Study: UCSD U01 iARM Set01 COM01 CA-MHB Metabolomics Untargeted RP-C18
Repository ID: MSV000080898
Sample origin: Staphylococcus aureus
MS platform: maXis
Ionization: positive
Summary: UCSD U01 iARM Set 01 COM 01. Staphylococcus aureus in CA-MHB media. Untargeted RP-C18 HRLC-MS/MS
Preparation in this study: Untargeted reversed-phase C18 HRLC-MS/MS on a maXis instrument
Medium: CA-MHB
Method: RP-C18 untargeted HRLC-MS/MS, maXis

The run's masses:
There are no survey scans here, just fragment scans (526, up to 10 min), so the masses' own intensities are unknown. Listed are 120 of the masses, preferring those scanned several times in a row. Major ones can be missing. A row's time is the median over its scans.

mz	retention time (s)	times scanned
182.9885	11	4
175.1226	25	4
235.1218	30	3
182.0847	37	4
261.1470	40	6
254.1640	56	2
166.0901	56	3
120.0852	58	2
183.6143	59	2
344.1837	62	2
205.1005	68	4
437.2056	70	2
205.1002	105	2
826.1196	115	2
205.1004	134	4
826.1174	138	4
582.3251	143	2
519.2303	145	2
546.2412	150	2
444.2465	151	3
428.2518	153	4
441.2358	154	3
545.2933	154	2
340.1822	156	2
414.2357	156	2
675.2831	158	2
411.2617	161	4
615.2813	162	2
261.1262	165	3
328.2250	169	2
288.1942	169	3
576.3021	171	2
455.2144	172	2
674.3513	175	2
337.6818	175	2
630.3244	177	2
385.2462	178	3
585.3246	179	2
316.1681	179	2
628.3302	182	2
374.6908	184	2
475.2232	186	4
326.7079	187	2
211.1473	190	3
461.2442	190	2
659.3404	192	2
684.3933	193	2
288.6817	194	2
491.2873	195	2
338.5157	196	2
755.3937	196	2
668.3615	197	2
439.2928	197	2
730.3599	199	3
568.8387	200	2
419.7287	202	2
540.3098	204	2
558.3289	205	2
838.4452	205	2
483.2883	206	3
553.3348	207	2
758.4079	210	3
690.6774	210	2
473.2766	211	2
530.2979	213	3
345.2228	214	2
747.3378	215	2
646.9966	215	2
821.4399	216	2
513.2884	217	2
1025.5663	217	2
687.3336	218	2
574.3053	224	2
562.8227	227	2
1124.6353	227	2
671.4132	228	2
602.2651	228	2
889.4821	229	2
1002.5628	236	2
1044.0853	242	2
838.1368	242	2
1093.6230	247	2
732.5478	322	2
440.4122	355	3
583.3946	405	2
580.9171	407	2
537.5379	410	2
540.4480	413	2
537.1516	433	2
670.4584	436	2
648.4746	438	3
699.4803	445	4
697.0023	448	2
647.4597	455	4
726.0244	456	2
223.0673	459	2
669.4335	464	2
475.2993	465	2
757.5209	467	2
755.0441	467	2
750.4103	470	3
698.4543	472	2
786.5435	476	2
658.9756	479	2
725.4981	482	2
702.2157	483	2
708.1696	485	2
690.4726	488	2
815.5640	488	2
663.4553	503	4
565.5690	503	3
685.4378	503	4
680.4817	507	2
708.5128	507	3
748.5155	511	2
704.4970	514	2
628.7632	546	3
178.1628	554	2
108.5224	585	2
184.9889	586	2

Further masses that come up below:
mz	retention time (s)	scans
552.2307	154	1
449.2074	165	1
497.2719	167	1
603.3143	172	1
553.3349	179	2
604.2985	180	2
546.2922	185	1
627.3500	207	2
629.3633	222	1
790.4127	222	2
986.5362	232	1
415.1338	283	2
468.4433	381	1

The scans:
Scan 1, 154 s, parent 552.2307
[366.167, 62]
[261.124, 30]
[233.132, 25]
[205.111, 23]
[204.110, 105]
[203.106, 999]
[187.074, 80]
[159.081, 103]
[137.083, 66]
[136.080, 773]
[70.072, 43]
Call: Tentatively CC(NC(=O)C(N)CC(=O)O)C(=O)NC(Cc1ccc(O)cc1)C(=O)N1CCCC1C(=O)NC(CO)C(=O)O or a related isomer (C24H33N5O10, [M+H]+). (p = 0.55). Likely class: Polypeptides.
Peaks: 203.106: C13H15O2+; 159.081: C11H11O+

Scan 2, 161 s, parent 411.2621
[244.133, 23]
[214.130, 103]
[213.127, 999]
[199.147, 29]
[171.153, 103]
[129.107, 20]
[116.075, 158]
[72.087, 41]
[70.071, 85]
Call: Likely CC(C)C(N)C(=O)NC(C(=O)N1CCCC1C(=O)N1CCCC1C(=O)O)C(C)C or a close isomer (C20H34N4O5, [M+H]+). (p = 0.77). Likely class: Polypeptides.
Peaks: 213.127: C15H17O+

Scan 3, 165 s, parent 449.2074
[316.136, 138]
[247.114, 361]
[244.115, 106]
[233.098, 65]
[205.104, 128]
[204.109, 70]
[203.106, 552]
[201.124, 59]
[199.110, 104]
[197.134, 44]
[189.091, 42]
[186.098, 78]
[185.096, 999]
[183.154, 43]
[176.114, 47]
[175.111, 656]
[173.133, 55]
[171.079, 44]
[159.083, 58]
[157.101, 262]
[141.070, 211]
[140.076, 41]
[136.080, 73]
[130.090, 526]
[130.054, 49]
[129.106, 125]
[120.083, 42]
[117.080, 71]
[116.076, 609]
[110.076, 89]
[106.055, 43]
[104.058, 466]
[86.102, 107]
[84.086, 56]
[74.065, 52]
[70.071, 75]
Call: Tentatively CSCCC(NC(=O)C(NC(=O)C(N)C(C)O)C(C)O)C(=O)N1CCCC1C(=O)O or a related isomer (C18H32N4O7S, [M+H]+). (p = 0.69).
Peaks: 247.114: C15H19OS+; 205.104: C13H17S+; 203.106: C13H15O2+; 201.124: C9H17N2O3+; 197.134: C15H17+; 189.091: C12H13O2+; 185.096: C13H13O+; 173.133: C13H17+; 157.101: C12H13+; 141.070: C11H9+; 136.080: C5H14NOS+; 120.083: C5H14NS+

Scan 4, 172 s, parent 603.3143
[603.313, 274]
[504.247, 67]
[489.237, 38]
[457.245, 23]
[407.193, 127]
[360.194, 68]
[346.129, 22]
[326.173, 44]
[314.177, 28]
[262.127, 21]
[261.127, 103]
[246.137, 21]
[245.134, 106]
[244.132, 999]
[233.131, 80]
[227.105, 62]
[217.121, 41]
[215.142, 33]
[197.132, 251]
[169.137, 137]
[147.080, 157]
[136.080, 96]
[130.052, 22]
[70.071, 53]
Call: Likely CC(C)C(N)C(=O)N1CCCC1C(=O)NC(Cc1ccc(O)cc1)C(=O)N1CCCC1C(=O)NC(CCC(N)=O)C(=O)O or a close isomer (C29H42N6O8, [M+H]+). (p = 0.79). Likely class: Polypeptides.
Peaks: 603.313: C29H43N6O8+ precursor; 504.247: C24H34N5O7+ (C5H9NO lost); 407.193: C19H27N4O6+ (C10H16N2O2 lost); 261.127: C19H17O+; 233.131: C18H17+; 197.132: C15H17+; 147.080: C10H11O+

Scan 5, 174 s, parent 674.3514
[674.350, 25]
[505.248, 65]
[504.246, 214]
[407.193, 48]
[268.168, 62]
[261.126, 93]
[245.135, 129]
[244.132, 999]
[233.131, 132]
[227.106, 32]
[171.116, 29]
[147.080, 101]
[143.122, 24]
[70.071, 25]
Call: Tentatively CC(N)C(=O)NC(C(=O)N1CCCC1C(=O)NC(Cc1ccc(O)cc1)C(=O)N1CCCC1C(=O)NC(CCC(N)=O)C(=O)O)C(C)C or a related isomer (C32H47N7O9, [M+H]+). (p = 0.51).
Peaks: 674.350: C32H48N7O9+ precursor; 407.193: C19H27N4O6+; 233.131: C18H17+; 147.080: C10H11O+

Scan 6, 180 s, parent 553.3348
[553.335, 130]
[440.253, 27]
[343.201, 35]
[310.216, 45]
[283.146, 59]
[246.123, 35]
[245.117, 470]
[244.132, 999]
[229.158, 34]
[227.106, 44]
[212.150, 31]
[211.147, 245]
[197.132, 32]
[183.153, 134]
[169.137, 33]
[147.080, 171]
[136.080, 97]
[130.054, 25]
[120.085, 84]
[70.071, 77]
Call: Tentatively CC(C)CC(N)C(=O)N1CCCC1C(=O)NC(C(=O)N1CCCC1C(=O)NC(CCC(N)=O)C(=O)O)C(C)C or a related isomer (C26H44N6O7, [M+H]+). (p = 0.58).
Peaks: 553.335: C26H45N6O7+ precursor; 310.216: C21H28NO+; 245.117: C15H17O3+; 211.147: C16H19+; 147.080: C10H11O+

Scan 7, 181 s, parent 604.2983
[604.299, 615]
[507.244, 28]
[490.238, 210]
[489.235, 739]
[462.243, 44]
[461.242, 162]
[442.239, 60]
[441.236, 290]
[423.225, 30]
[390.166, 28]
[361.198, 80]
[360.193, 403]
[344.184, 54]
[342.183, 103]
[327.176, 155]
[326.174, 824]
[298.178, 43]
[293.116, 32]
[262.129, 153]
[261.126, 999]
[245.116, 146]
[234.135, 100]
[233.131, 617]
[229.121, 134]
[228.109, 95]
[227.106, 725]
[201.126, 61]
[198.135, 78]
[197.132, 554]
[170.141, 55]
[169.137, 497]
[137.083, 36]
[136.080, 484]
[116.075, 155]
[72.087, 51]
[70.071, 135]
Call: Likely beta-casochemotide-1, CC(C)C(NC(=O)C1CCCN1C(=O)C(N)Cc1ccc(O)cc1)C(=O)NC(CCC(=O)O)C(=O)N1CCCC1C(=O)O or a close isomer (C29H41N5O9, [M+H]+). (p = 0.74). Likely class: Polypeptides.
Peaks: 604.299: C29H42N5O9+ precursor; 489.235: C24H33N4O7+ (C5H9NO2 lost); 342.183: C19H24N3O3+; 233.131: C18H17+; 197.132: C15H17+

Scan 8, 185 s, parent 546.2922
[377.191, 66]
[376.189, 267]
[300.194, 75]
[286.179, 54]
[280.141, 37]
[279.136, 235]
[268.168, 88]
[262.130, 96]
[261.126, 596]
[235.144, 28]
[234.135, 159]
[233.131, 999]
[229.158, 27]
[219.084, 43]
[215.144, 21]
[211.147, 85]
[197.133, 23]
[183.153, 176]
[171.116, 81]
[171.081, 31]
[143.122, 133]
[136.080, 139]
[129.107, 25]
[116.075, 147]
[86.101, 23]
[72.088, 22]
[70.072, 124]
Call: Tentatively CC(N)C(=O)NC(C(=O)N1CCCC1C(=O)NC(Cc1ccc(O)cc1)C(=O)N1CCCC1C(=O)O)C(C)C or a related isomer (C27H39N5O7, [M+H]+). (p = 0.62). Likely class: Polypeptides.
Peaks: 233.131: C18H17+; 211.147: C16H19+; 171.116: C13H15+

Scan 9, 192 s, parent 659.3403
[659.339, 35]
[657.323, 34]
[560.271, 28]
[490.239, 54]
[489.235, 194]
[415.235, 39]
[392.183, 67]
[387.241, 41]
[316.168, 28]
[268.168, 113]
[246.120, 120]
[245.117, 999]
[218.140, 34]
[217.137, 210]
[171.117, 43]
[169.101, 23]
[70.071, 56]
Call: Likely CC(NC(=O)C(N)C(C)C)C(=O)N1CCCC1C(=O)NC(Cc1ccccc1)C(=O)N1CCCC1C(=O)NC(CCC(=O)O)C(=O)O or a close isomer (C32H46N6O9, [M+H]+). (p = 0.80).
Peaks: 659.339: C32H47N6O9+ precursor; 171.117: C13H15+

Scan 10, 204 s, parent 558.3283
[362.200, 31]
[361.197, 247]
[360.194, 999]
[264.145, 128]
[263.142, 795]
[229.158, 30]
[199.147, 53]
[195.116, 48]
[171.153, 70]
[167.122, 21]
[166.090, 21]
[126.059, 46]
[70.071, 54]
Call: Likely CC(C)C(N)C(=O)NC(C(=O)N1CCCC1C(=O)N1CCCC1C(=O)NC(Cc1ccccc1)C(=O)O)C(C)C or a close isomer (C29H43N5O6, [M+H]+). (p = 0.78). Likely class: Polypeptides.
Peaks: 360.194: C19H26N3O4+ (C10H18N2O2 lost); 199.147: C15H19+; 195.116: C15H15+

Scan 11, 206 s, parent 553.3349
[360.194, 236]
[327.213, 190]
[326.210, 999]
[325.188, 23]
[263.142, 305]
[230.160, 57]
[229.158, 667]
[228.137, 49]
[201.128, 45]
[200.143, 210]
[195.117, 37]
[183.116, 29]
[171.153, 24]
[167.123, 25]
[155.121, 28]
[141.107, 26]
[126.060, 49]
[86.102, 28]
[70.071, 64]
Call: Tentatively CCC(C)C(NC(=O)C(N)CC(N)=O)C(=O)N1CCCC1C(=O)N1CCCC1C(=O)NC(CC(C)C)C(=O)O or a related isomer (C26H44N6O7, [M+H]+). (p = 0.52). Likely class: Polypeptides.
Ranked candidates for C26H44N6O7 [M+H]+: CCC(C)C(NC(=O)C(N)CC(N)=O)C(=O)N1CCCC1C(=O)N1CCCC1C(=O)NC(CC(C)C)C(=O)O (36%); CCC(C)C(NC(=O)C1CCCN1C(=O)C1CCCN1C(=O)C(NC(=O)C(N)CC(N)=O)C(C)CC)C(=O)O (in silico) (5%); CC(C)CC(NC(=O)C1CCCN1C(=O)C1CCCN1C(=O)C(NC(=O)C(N)CCC(N)=O)C(C)C)C(=O)O (in silico) (3%); none of these (56%)
Peaks: 201.128: C14H17O+; 200.143: C14H18N+

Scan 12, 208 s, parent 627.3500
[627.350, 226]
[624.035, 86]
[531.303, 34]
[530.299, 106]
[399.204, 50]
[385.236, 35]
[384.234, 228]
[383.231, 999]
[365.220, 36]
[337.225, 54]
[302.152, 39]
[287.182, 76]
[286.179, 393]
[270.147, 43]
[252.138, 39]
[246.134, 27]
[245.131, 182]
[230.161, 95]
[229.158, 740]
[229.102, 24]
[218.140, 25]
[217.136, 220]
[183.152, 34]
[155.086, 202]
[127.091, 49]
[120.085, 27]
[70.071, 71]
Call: Likely Isoleucine, L-prolyl-phenylalanyl-prolylglycyl-prolyl-, CCC(C)C(NC(=O)C1CCCN1C(=O)CNC(=O)C1CCCN1C(=O)C(Cc1ccccc1)NC(=O)C1CCCN1)C(=O)O or a close isomer (C32H46N6O7, [M+H]+). (p = 0.71). Likely class: Polypeptides.
Peaks: 627.350: C32H47N6O7+ precursor; 530.299: C27H40N5O6+ (C5H7NO lost); 399.204: C21H27N4O4+; 245.131: C19H17+; 229.158: C16H21O+; 155.086: C12H11+

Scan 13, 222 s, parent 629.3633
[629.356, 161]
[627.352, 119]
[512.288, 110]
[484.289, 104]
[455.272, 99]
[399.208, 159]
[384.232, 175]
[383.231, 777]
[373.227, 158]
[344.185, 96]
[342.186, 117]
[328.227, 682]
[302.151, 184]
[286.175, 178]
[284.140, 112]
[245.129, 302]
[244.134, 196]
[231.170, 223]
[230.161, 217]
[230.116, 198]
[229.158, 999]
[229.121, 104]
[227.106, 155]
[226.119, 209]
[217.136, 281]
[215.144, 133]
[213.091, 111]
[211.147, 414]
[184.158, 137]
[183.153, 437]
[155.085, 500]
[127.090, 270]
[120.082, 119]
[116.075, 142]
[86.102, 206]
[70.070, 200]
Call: Tentatively CCC(C)C(NC(=O)C1CCCN1C(=O)C(Cc1ccccc1)NC(=O)C1CCCN1C(=O)CN)C(=O)NC(C(=O)O)C(C)C or a related isomer (C32H48N6O7, [M+H]+). (p = 0.51). Likely class: Polypeptides.
Ranked candidates for C32H48N6O7 [M+H]+: CCC(C)C(NC(=O)C1CCCN1C(=O)C(Cc1ccccc1)NC(=O)C1CCCN1C(=O)CN)C(=O)NC(C(=O)O)C(C)C (33%); CC(C)CC(NC(=O)C1CCCN1C(=O)C(Cc1ccccc1)NC(=O)C1CCCN1C(=O)CN)C(=O)NC(C(=O)O)C(C)C (in silico) (4%); none of these (63%)
Peaks: 512.288: C27H38N5O5+ (C5H11NO2 lost); 342.186: C24H24NO+; 328.227: C21H30NO2+; 302.151: C16H20N3O3+; 286.175: C13H24N3O4+; 284.140: C16H18N3O2+; 245.129: C14H17N2O2+; 244.134: C15H18NO2+; 231.170: C11H23N2O3+; 229.158: C16H21O+; 226.119: C10H16N3O3+; 215.144: C15H19O+; 213.091: C14H13O2+; 211.147: C16H19+; 155.085: C12H11+

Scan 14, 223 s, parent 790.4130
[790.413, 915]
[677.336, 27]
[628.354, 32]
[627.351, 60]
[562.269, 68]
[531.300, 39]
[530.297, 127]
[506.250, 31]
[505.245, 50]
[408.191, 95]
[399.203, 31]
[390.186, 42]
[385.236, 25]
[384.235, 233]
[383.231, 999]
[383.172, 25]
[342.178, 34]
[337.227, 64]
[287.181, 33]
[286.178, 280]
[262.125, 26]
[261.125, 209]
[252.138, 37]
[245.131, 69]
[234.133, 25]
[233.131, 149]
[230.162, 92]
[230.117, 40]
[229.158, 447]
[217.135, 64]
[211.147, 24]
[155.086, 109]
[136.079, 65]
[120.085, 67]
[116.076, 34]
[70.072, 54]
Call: Likely CCC(C)C(NC(=O)C1CCCN1C(=O)CNC(=O)C1CCCN1C(=O)C(Cc1ccccc1)NC(=O)C1CCCN1C(=O)C(N)Cc1ccc(O)cc1)C(=O)O or a close isomer (C41H55N7O9, [M+H]+). (p = 0.71).
Peaks: 790.413: C41H56N7O9+ precursor; 562.269: C30H36N5O6+; 337.227: C22H29N2O+; 261.125: C14H17N2O3+; 245.131: C19H17+; 233.131: C18H17+; 217.135: C13H17N2O+; 155.086: C12H11+

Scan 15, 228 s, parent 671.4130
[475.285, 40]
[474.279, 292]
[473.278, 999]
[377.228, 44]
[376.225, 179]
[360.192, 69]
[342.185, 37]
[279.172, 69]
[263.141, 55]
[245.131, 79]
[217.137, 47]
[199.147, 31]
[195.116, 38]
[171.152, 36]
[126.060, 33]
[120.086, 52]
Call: Tentatively CC(C)CC(NC(=O)C(Cc1ccccc1)NC(=O)C1CCCN1C(=O)C1CCCN1C(=O)C(NC(=O)C(N)C(C)C)C(C)C)C(=O)O or a related isomer (C35H54N6O7, [M+H]+). (p = 0.58). Likely class: Polypeptides.
Peaks: 473.278: C25H37N4O5+ (C10H18N2O2 lost); 360.192: C19H26N3O4+; 279.172: C15H23N2O3+; 245.131: C19H17+

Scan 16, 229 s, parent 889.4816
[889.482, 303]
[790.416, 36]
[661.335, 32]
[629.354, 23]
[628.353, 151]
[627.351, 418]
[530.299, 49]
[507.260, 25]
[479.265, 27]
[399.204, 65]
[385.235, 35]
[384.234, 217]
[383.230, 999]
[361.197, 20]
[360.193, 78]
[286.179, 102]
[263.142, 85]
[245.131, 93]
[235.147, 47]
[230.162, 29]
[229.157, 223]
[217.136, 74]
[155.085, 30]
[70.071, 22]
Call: Tentatively CCC(C)C(NC(=O)C1CCCN1C(=O)CNC(=O)C1CCCN1C(=O)C(Cc1ccccc1)NC(=O)C1CCCN1C(=O)C(Cc1ccc(O)cc1)NC(=O)C(N)C(C)C)C(=O)O or a related isomer (C46H64N8O10, [M+H]+). (p = 0.51). Likely class: Carboxylic acids and derivatives.
Ranked candidates for C46H64N8O10 [M+H]+: CCC(C)C(NC(=O)C1CCCN1C(=O)CNC(=O)C1CCCN1C(=O)C(Cc1ccccc1)NC(=O)C1CCCN1C(=O)C(Cc1ccc(O)cc1)NC(=O)C(N)C(C)C)C(=O)O (38%); none of these (62%)
Peaks: 889.482: C46H65N8O10+ precursor; 235.147: C18H19+

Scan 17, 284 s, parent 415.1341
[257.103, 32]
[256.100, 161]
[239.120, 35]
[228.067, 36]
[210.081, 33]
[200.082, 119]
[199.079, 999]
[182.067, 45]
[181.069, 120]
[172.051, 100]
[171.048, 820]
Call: nafcillin, C21H22N2O5S, [M+H]+, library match (level 2). SMILES CCOc1ccc2ccccc2c1C(=O)NC1C(=O)N2C1SC(C)(C)C2C(=O)O.
Peaks: 256.100: C12H18NO3S+ (C9H5NO2 lost); 210.081: C7H16NO4S+; 199.079: C10H15O2S+; 181.069: C10H13OS+; 171.048: C8H11O2S+

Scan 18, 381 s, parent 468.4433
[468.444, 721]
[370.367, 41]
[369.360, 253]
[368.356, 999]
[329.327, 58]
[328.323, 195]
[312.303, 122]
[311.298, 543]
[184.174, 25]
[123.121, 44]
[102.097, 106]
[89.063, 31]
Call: Tentatively CCCCCCCCCCCCCCCCCC(=O)OCCN1C(C)(C)CC(O)CC1(C)C or a related isomer (C29H57NO3, [M+H]+). (p = 0.63). Likely class: Fatty Acyls.
Peaks: 468.444: C29H58NO3+ precursor; 370.367: C23H48NO2+ (C6H10O lost); 368.356: C23H46NO2+ (C6H12O lost); 328.323: C20H42NO2+ (C9H16O lost)

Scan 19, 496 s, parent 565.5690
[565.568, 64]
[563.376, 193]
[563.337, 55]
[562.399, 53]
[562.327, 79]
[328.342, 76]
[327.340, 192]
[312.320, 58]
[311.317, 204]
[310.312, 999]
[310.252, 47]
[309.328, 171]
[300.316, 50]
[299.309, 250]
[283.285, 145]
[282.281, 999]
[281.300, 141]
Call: Likely N-[2-(hexadecanoylamino)ethyl]octadecanamide, CCCCCCCCCCCCCCCCCC(=O)NCCNC(=O)CCCCCCCCCCCCCCC or a close isomer (C36H72N2O2, [M+H]+). (p = 0.73). Likely class: Fatty Acyls.
Peaks: 565.568: C36H73N2O2+ precursor; 327.340: C20H43N2O+; 310.312: C20H40NO+; 309.328: C20H41N2+; 282.281: C18H36NO+

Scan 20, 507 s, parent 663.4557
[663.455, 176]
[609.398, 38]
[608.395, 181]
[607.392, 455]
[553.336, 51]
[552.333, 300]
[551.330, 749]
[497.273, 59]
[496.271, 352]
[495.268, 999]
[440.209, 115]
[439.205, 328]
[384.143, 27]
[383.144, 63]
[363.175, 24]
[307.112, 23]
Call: [M+H]+, C42H63O4P, CC(C)(C)c1ccc(OP(=O)(Oc2ccc(C(C)(C)C)cc2C(C)(C)C)Oc2ccc(C(C)(C)C)cc2C(C)(C)C)c(C(C)(C)C)c1, Tris(2,4-di-tert-butylphenyl)phosphate [level 2]. Belongs to Organic acids and derivatives / Organic phosphoric acids and derivatives.
Peaks: 663.455: C42H64O4P+ precursor; 607.392: C38H56O4P+ (C4H8 lost); 551.330: C34H48O4P+ (C8H16 lost); 495.268: C30H40O4P+ (C12H24 lost); 439.205: C26H32O4P+; 383.144: C22H24O4P+

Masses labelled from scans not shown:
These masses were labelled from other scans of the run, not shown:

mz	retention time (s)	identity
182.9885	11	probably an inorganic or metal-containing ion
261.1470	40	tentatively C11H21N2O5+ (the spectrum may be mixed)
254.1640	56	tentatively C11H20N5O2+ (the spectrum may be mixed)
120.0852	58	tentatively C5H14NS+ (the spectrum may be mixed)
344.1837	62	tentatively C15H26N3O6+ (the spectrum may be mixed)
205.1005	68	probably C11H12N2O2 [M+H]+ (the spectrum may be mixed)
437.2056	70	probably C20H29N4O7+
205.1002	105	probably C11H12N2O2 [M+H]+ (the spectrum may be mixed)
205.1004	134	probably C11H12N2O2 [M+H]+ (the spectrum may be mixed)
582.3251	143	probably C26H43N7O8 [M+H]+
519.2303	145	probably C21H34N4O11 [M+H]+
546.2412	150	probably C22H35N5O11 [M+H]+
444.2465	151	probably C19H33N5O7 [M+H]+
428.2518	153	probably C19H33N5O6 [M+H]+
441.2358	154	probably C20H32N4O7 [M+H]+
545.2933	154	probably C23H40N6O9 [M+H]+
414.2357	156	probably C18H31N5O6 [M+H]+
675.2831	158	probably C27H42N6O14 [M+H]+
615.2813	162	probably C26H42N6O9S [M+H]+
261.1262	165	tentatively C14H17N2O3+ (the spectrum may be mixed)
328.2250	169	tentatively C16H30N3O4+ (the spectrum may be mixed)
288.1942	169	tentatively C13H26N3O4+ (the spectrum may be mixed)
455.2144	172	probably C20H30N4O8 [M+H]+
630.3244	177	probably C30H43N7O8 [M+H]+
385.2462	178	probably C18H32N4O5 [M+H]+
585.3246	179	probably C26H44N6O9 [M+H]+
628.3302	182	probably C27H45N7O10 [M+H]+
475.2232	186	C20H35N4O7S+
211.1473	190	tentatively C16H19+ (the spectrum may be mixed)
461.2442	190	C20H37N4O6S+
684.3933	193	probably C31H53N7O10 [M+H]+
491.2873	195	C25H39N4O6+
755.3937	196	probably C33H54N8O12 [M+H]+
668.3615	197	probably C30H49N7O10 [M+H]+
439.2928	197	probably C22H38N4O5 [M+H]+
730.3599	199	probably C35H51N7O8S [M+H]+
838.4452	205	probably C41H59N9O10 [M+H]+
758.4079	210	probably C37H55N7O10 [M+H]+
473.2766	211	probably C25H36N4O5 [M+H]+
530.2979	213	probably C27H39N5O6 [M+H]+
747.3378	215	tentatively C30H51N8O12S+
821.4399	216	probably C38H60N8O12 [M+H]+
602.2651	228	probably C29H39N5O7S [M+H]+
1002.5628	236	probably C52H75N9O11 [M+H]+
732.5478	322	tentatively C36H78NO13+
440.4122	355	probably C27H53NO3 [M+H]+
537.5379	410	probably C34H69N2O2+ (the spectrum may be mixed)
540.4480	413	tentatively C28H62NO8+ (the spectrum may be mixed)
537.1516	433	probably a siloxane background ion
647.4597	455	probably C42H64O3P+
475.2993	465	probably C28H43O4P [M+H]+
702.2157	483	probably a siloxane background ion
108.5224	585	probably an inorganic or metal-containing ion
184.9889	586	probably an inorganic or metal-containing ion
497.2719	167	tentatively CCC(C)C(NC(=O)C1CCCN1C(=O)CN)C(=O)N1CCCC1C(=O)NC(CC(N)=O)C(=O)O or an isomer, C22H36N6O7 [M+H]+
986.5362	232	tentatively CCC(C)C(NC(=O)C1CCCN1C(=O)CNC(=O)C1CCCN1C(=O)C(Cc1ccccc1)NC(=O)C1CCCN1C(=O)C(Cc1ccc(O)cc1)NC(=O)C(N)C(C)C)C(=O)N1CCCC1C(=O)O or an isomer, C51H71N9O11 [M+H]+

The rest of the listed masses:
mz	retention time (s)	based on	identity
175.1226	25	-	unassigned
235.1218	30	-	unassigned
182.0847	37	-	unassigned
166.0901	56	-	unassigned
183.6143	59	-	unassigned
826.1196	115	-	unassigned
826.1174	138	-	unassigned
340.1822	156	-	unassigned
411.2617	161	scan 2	likely CC(C)C(N)C(=O)NC(C(=O)N1CCCC1C(=O)N1CCCC1C(=O)O)C(C)C or an isomer, C20H34N4O5 [M+H]+
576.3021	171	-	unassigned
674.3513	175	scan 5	tentatively CC(N)C(=O)NC(C(=O)N1CCCC1C(=O)NC(Cc1ccc(O)cc1)C(=O)N1CCCC1C(=O)NC(CCC(N)=O)C(=O)O)C(C)C or an isomer, C32H47N7O9 [M+H]+
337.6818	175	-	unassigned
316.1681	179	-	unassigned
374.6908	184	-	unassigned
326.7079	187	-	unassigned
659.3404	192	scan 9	likely CC(NC(=O)C(N)C(C)C)C(=O)N1CCCC1C(=O)NC(Cc1ccccc1)C(=O)N1CCCC1C(=O)NC(CCC(=O)O)C(=O)O or an isomer, C32H46N6O9 [M+H]+
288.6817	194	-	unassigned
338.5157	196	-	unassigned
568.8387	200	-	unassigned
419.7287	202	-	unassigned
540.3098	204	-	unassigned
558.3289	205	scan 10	likely CC(C)C(N)C(=O)NC(C(=O)N1CCCC1C(=O)N1CCCC1C(=O)NC(Cc1ccccc1)C(=O)O)C(C)C or an isomer, C29H43N5O6 [M+H]+
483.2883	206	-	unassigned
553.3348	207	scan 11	tentatively CCC(C)C(NC(=O)C(N)CC(N)=O)C(=O)N1CCCC1C(=O)N1CCCC1C(=O)NC(CC(C)C)C(=O)O or an isomer, C26H44N6O7 [M+H]+
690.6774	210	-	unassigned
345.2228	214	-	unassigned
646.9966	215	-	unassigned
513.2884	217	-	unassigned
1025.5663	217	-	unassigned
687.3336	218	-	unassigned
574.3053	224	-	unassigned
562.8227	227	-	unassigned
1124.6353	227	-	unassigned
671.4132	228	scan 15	tentatively CC(C)CC(NC(=O)C(Cc1ccccc1)NC(=O)C1CCCN1C(=O)C1CCCN1C(=O)C(NC(=O)C(N)C(C)C)C(C)C)C(=O)O or an isomer, C35H54N6O7 [M+H]+
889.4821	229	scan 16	tentatively CCC(C)C(NC(=O)C1CCCN1C(=O)CNC(=O)C1CCCN1C(=O)C(Cc1ccccc1)NC(=O)C1CCCN1C(=O)C(Cc1ccc(O)cc1)NC(=O)C(N)C(C)C)C(=O)O or an isomer, C46H64N8O10 [M+H]+
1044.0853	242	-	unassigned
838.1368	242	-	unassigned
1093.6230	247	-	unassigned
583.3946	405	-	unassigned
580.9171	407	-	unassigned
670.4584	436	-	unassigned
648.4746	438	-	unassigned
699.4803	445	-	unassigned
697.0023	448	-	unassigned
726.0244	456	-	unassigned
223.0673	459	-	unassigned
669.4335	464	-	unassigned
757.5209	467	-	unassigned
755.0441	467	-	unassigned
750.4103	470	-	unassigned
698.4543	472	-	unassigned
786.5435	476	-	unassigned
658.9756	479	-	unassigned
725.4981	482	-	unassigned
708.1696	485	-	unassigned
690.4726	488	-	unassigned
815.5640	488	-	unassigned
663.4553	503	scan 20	putatively Tris(2,4-di-tert-butylphenyl)phosphate, C42H63O4P [M+H]+, usually a lab contaminant
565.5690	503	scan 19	likely N-[2-(hexadecanoylamino)ethyl]octadecanamide or an isomer, C36H72N2O2 [M+H]+, usually a lab contaminant
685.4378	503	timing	probably [M+Na]+ of the molecule that gives 663.4553 (putatively Tris(2,4-di-tert-butylphenyl)phosphate), usually a lab contaminant
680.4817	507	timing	probably [M+NH4]+ of the molecule that gives 663.4553 (putatively Tris(2,4-di-tert-butylphenyl)phosphate), usually a lab contaminant
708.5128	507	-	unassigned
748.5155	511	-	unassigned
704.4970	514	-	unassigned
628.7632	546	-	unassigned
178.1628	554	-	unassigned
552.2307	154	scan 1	tentatively CC(NC(=O)C(N)CC(=O)O)C(=O)NC(Cc1ccc(O)cc1)C(=O)N1CCCC1C(=O)NC(CO)C(=O)O or an isomer, C24H33N5O10 [M+H]+
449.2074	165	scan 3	tentatively CSCCC(NC(=O)C(NC(=O)C(N)C(C)O)C(C)O)C(=O)N1CCCC1C(=O)O or an isomer, C18H32N4O7S [M+H]+
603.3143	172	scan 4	likely CC(C)C(N)C(=O)N1CCCC1C(=O)NC(Cc1ccc(O)cc1)C(=O)N1CCCC1C(=O)NC(CCC(N)=O)C(=O)O or an isomer, C29H42N6O8 [M+H]+
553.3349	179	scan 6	tentatively CC(C)CC(N)C(=O)N1CCCC1C(=O)NC(C(=O)N1CCCC1C(=O)NC(CCC(N)=O)C(=O)O)C(C)C or an isomer, C26H44N6O7 [M+H]+
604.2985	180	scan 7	likely beta-casochemotide-1 or an isomer, C29H41N5O9 [M+H]+
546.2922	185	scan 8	tentatively CC(N)C(=O)NC(C(=O)N1CCCC1C(=O)NC(Cc1ccc(O)cc1)C(=O)N1CCCC1C(=O)O)C(C)C or an isomer, C27H39N5O7 [M+H]+
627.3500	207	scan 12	likely Isoleucine, L-prolyl-phenylalanyl-prolylglycyl-prolyl- or an isomer, C32H46N6O7 [M+H]+
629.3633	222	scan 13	tentatively CCC(C)C(NC(=O)C1CCCN1C(=O)C(Cc1ccccc1)NC(=O)C1CCCN1C(=O)CN)C(=O)NC(C(=O)O)C(C)C or an isomer, C32H48N6O7 [M+H]+
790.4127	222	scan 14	likely CCC(C)C(NC(=O)C1CCCN1C(=O)CNC(=O)C1CCCN1C(=O)C(Cc1ccccc1)NC(=O)C1CCCN1C(=O)C(N)Cc1ccc(O)cc1)C(=O)O or an isomer, C41H55N7O9 [M+H]+
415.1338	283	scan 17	putatively nafcillin, C21H22N2O5S [M+H]+
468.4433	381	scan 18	tentatively CCCCCCCCCCCCCCCCCC(=O)OCCN1C(C)(C)CC(O)CC1(C)C or an isomer, C29H57NO3 [M+H]+, usually a lab contaminant

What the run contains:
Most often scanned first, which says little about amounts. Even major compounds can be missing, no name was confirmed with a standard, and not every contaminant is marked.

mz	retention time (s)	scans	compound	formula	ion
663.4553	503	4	putatively Tris(2,4-di-tert-butylphenyl)phosphate, usually a lab contaminant	C42H63O4P	[M+H]+
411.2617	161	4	likely CC(C)C(N)C(=O)NC(C(=O)N1CCCC1C(=O)N1CCCC1C(=O)O)C(C)C or an isomer	C20H34N4O5	[M+H]+
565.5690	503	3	likely N-[2-(hexadecanoylamino)ethyl]octadecanamide or an isomer, usually a lab contaminant	C36H72N2O2	[M+H]+
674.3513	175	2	tentatively CC(N)C(=O)NC(C(=O)N1CCCC1C(=O)NC(Cc1ccc(O)cc1)C(=O)N1CCCC1C(=O)NC(CCC(N)=O)C(=O)O)C(C)C or an isomer	C32H47N7O9	[M+H]+
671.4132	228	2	tentatively CC(C)CC(NC(=O)C(Cc1ccccc1)NC(=O)C1CCCN1C(=O)C1CCCN1C(=O)C(NC(=O)C(N)C(C)C)C(C)C)C(=O)O or an isomer	C35H54N6O7	[M+H]+
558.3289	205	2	likely CC(C)C(N)C(=O)NC(C(=O)N1CCCC1C(=O)N1CCCC1C(=O)NC(Cc1ccccc1)C(=O)O)C(C)C or an isomer	C29H43N5O6	[M+H]+
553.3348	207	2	tentatively CCC(C)C(NC(=O)C(N)CC(N)=O)C(=O)N1CCCC1C(=O)N1CCCC1C(=O)NC(CC(C)C)C(=O)O or an isomer	C26H44N6O7	[M+H]+
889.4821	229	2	tentatively CCC(C)C(NC(=O)C1CCCN1C(=O)CNC(=O)C1CCCN1C(=O)C(Cc1ccccc1)NC(=O)C1CCCN1C(=O)C(Cc1ccc(O)cc1)NC(=O)C(N)C(C)C)C(=O)O or an isomer	C46H64N8O10	[M+H]+
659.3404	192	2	likely CC(NC(=O)C(N)C(C)C)C(=O)N1CCCC1C(=O)NC(Cc1ccccc1)C(=O)N1CCCC1C(=O)NC(CCC(=O)O)C(=O)O or an isomer	C32H46N6O9	[M+H]+
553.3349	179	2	tentatively CC(C)CC(N)C(=O)N1CCCC1C(=O)NC(C(=O)N1CCCC1C(=O)NC(CCC(N)=O)C(=O)O)C(C)C or an isomer	C26H44N6O7	[M+H]+
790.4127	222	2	likely CCC(C)C(NC(=O)C1CCCN1C(=O)CNC(=O)C1CCCN1C(=O)C(Cc1ccccc1)NC(=O)C1CCCN1C(=O)C(N)Cc1ccc(O)cc1)C(=O)O or an isomer	C41H55N7O9	[M+H]+
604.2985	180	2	likely beta-casochemotide-1 or an isomer	C29H41N5O9	[M+H]+
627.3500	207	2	likely Isoleucine, L-prolyl-phenylalanyl-prolylglycyl-prolyl- or an isomer	C32H46N6O7	[M+H]+
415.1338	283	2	putatively nafcillin	C21H22N2O5S	[M+H]+
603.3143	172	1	likely CC(C)C(N)C(=O)N1CCCC1C(=O)NC(Cc1ccc(O)cc1)C(=O)N1CCCC1C(=O)NC(CCC(N)=O)C(=O)O or an isomer	C29H42N6O8	[M+H]+
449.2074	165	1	tentatively CSCCC(NC(=O)C(NC(=O)C(N)C(C)O)C(C)O)C(=O)N1CCCC1C(=O)O or an isomer	C18H32N4O7S	[M+H]+
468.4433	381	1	tentatively CCCCCCCCCCCCCCCCCC(=O)OCCN1C(C)(C)CC(O)CC1(C)C or an isomer, usually a lab contaminant	C29H57NO3	[M+H]+
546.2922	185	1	tentatively CC(N)C(=O)NC(C(=O)N1CCCC1C(=O)NC(Cc1ccc(O)cc1)C(=O)N1CCCC1C(=O)O)C(C)C or an isomer	C27H39N5O7	[M+H]+
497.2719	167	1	tentatively CCC(C)C(NC(=O)C1CCCN1C(=O)CN)C(=O)N1CCCC1C(=O)NC(CC(N)=O)C(=O)O or an isomer	C22H36N6O7	[M+H]+
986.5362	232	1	tentatively CCC(C)C(NC(=O)C1CCCN1C(=O)CNC(=O)C1CCCN1C(=O)C(Cc1ccccc1)NC(=O)C1CCCN1C(=O)C(Cc1ccc(O)cc1)NC(=O)C(N)C(C)C)C(=O)N1CCCC1C(=O)O or an isomer	C51H71N9O11	[M+H]+
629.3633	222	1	tentatively CCC(C)C(NC(=O)C1CCCN1C(=O)C(Cc1ccccc1)NC(=O)C1CCCN1C(=O)CN)C(=O)NC(C(=O)O)C(C)C or an isomer	C32H48N6O7	[M+H]+
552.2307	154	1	tentatively CC(NC(=O)C(N)CC(=O)O)C(=O)NC(Cc1ccc(O)cc1)C(=O)N1CCCC1C(=O)NC(CO)C(=O)O or an isomer	C24H33N5O10	[M+H]+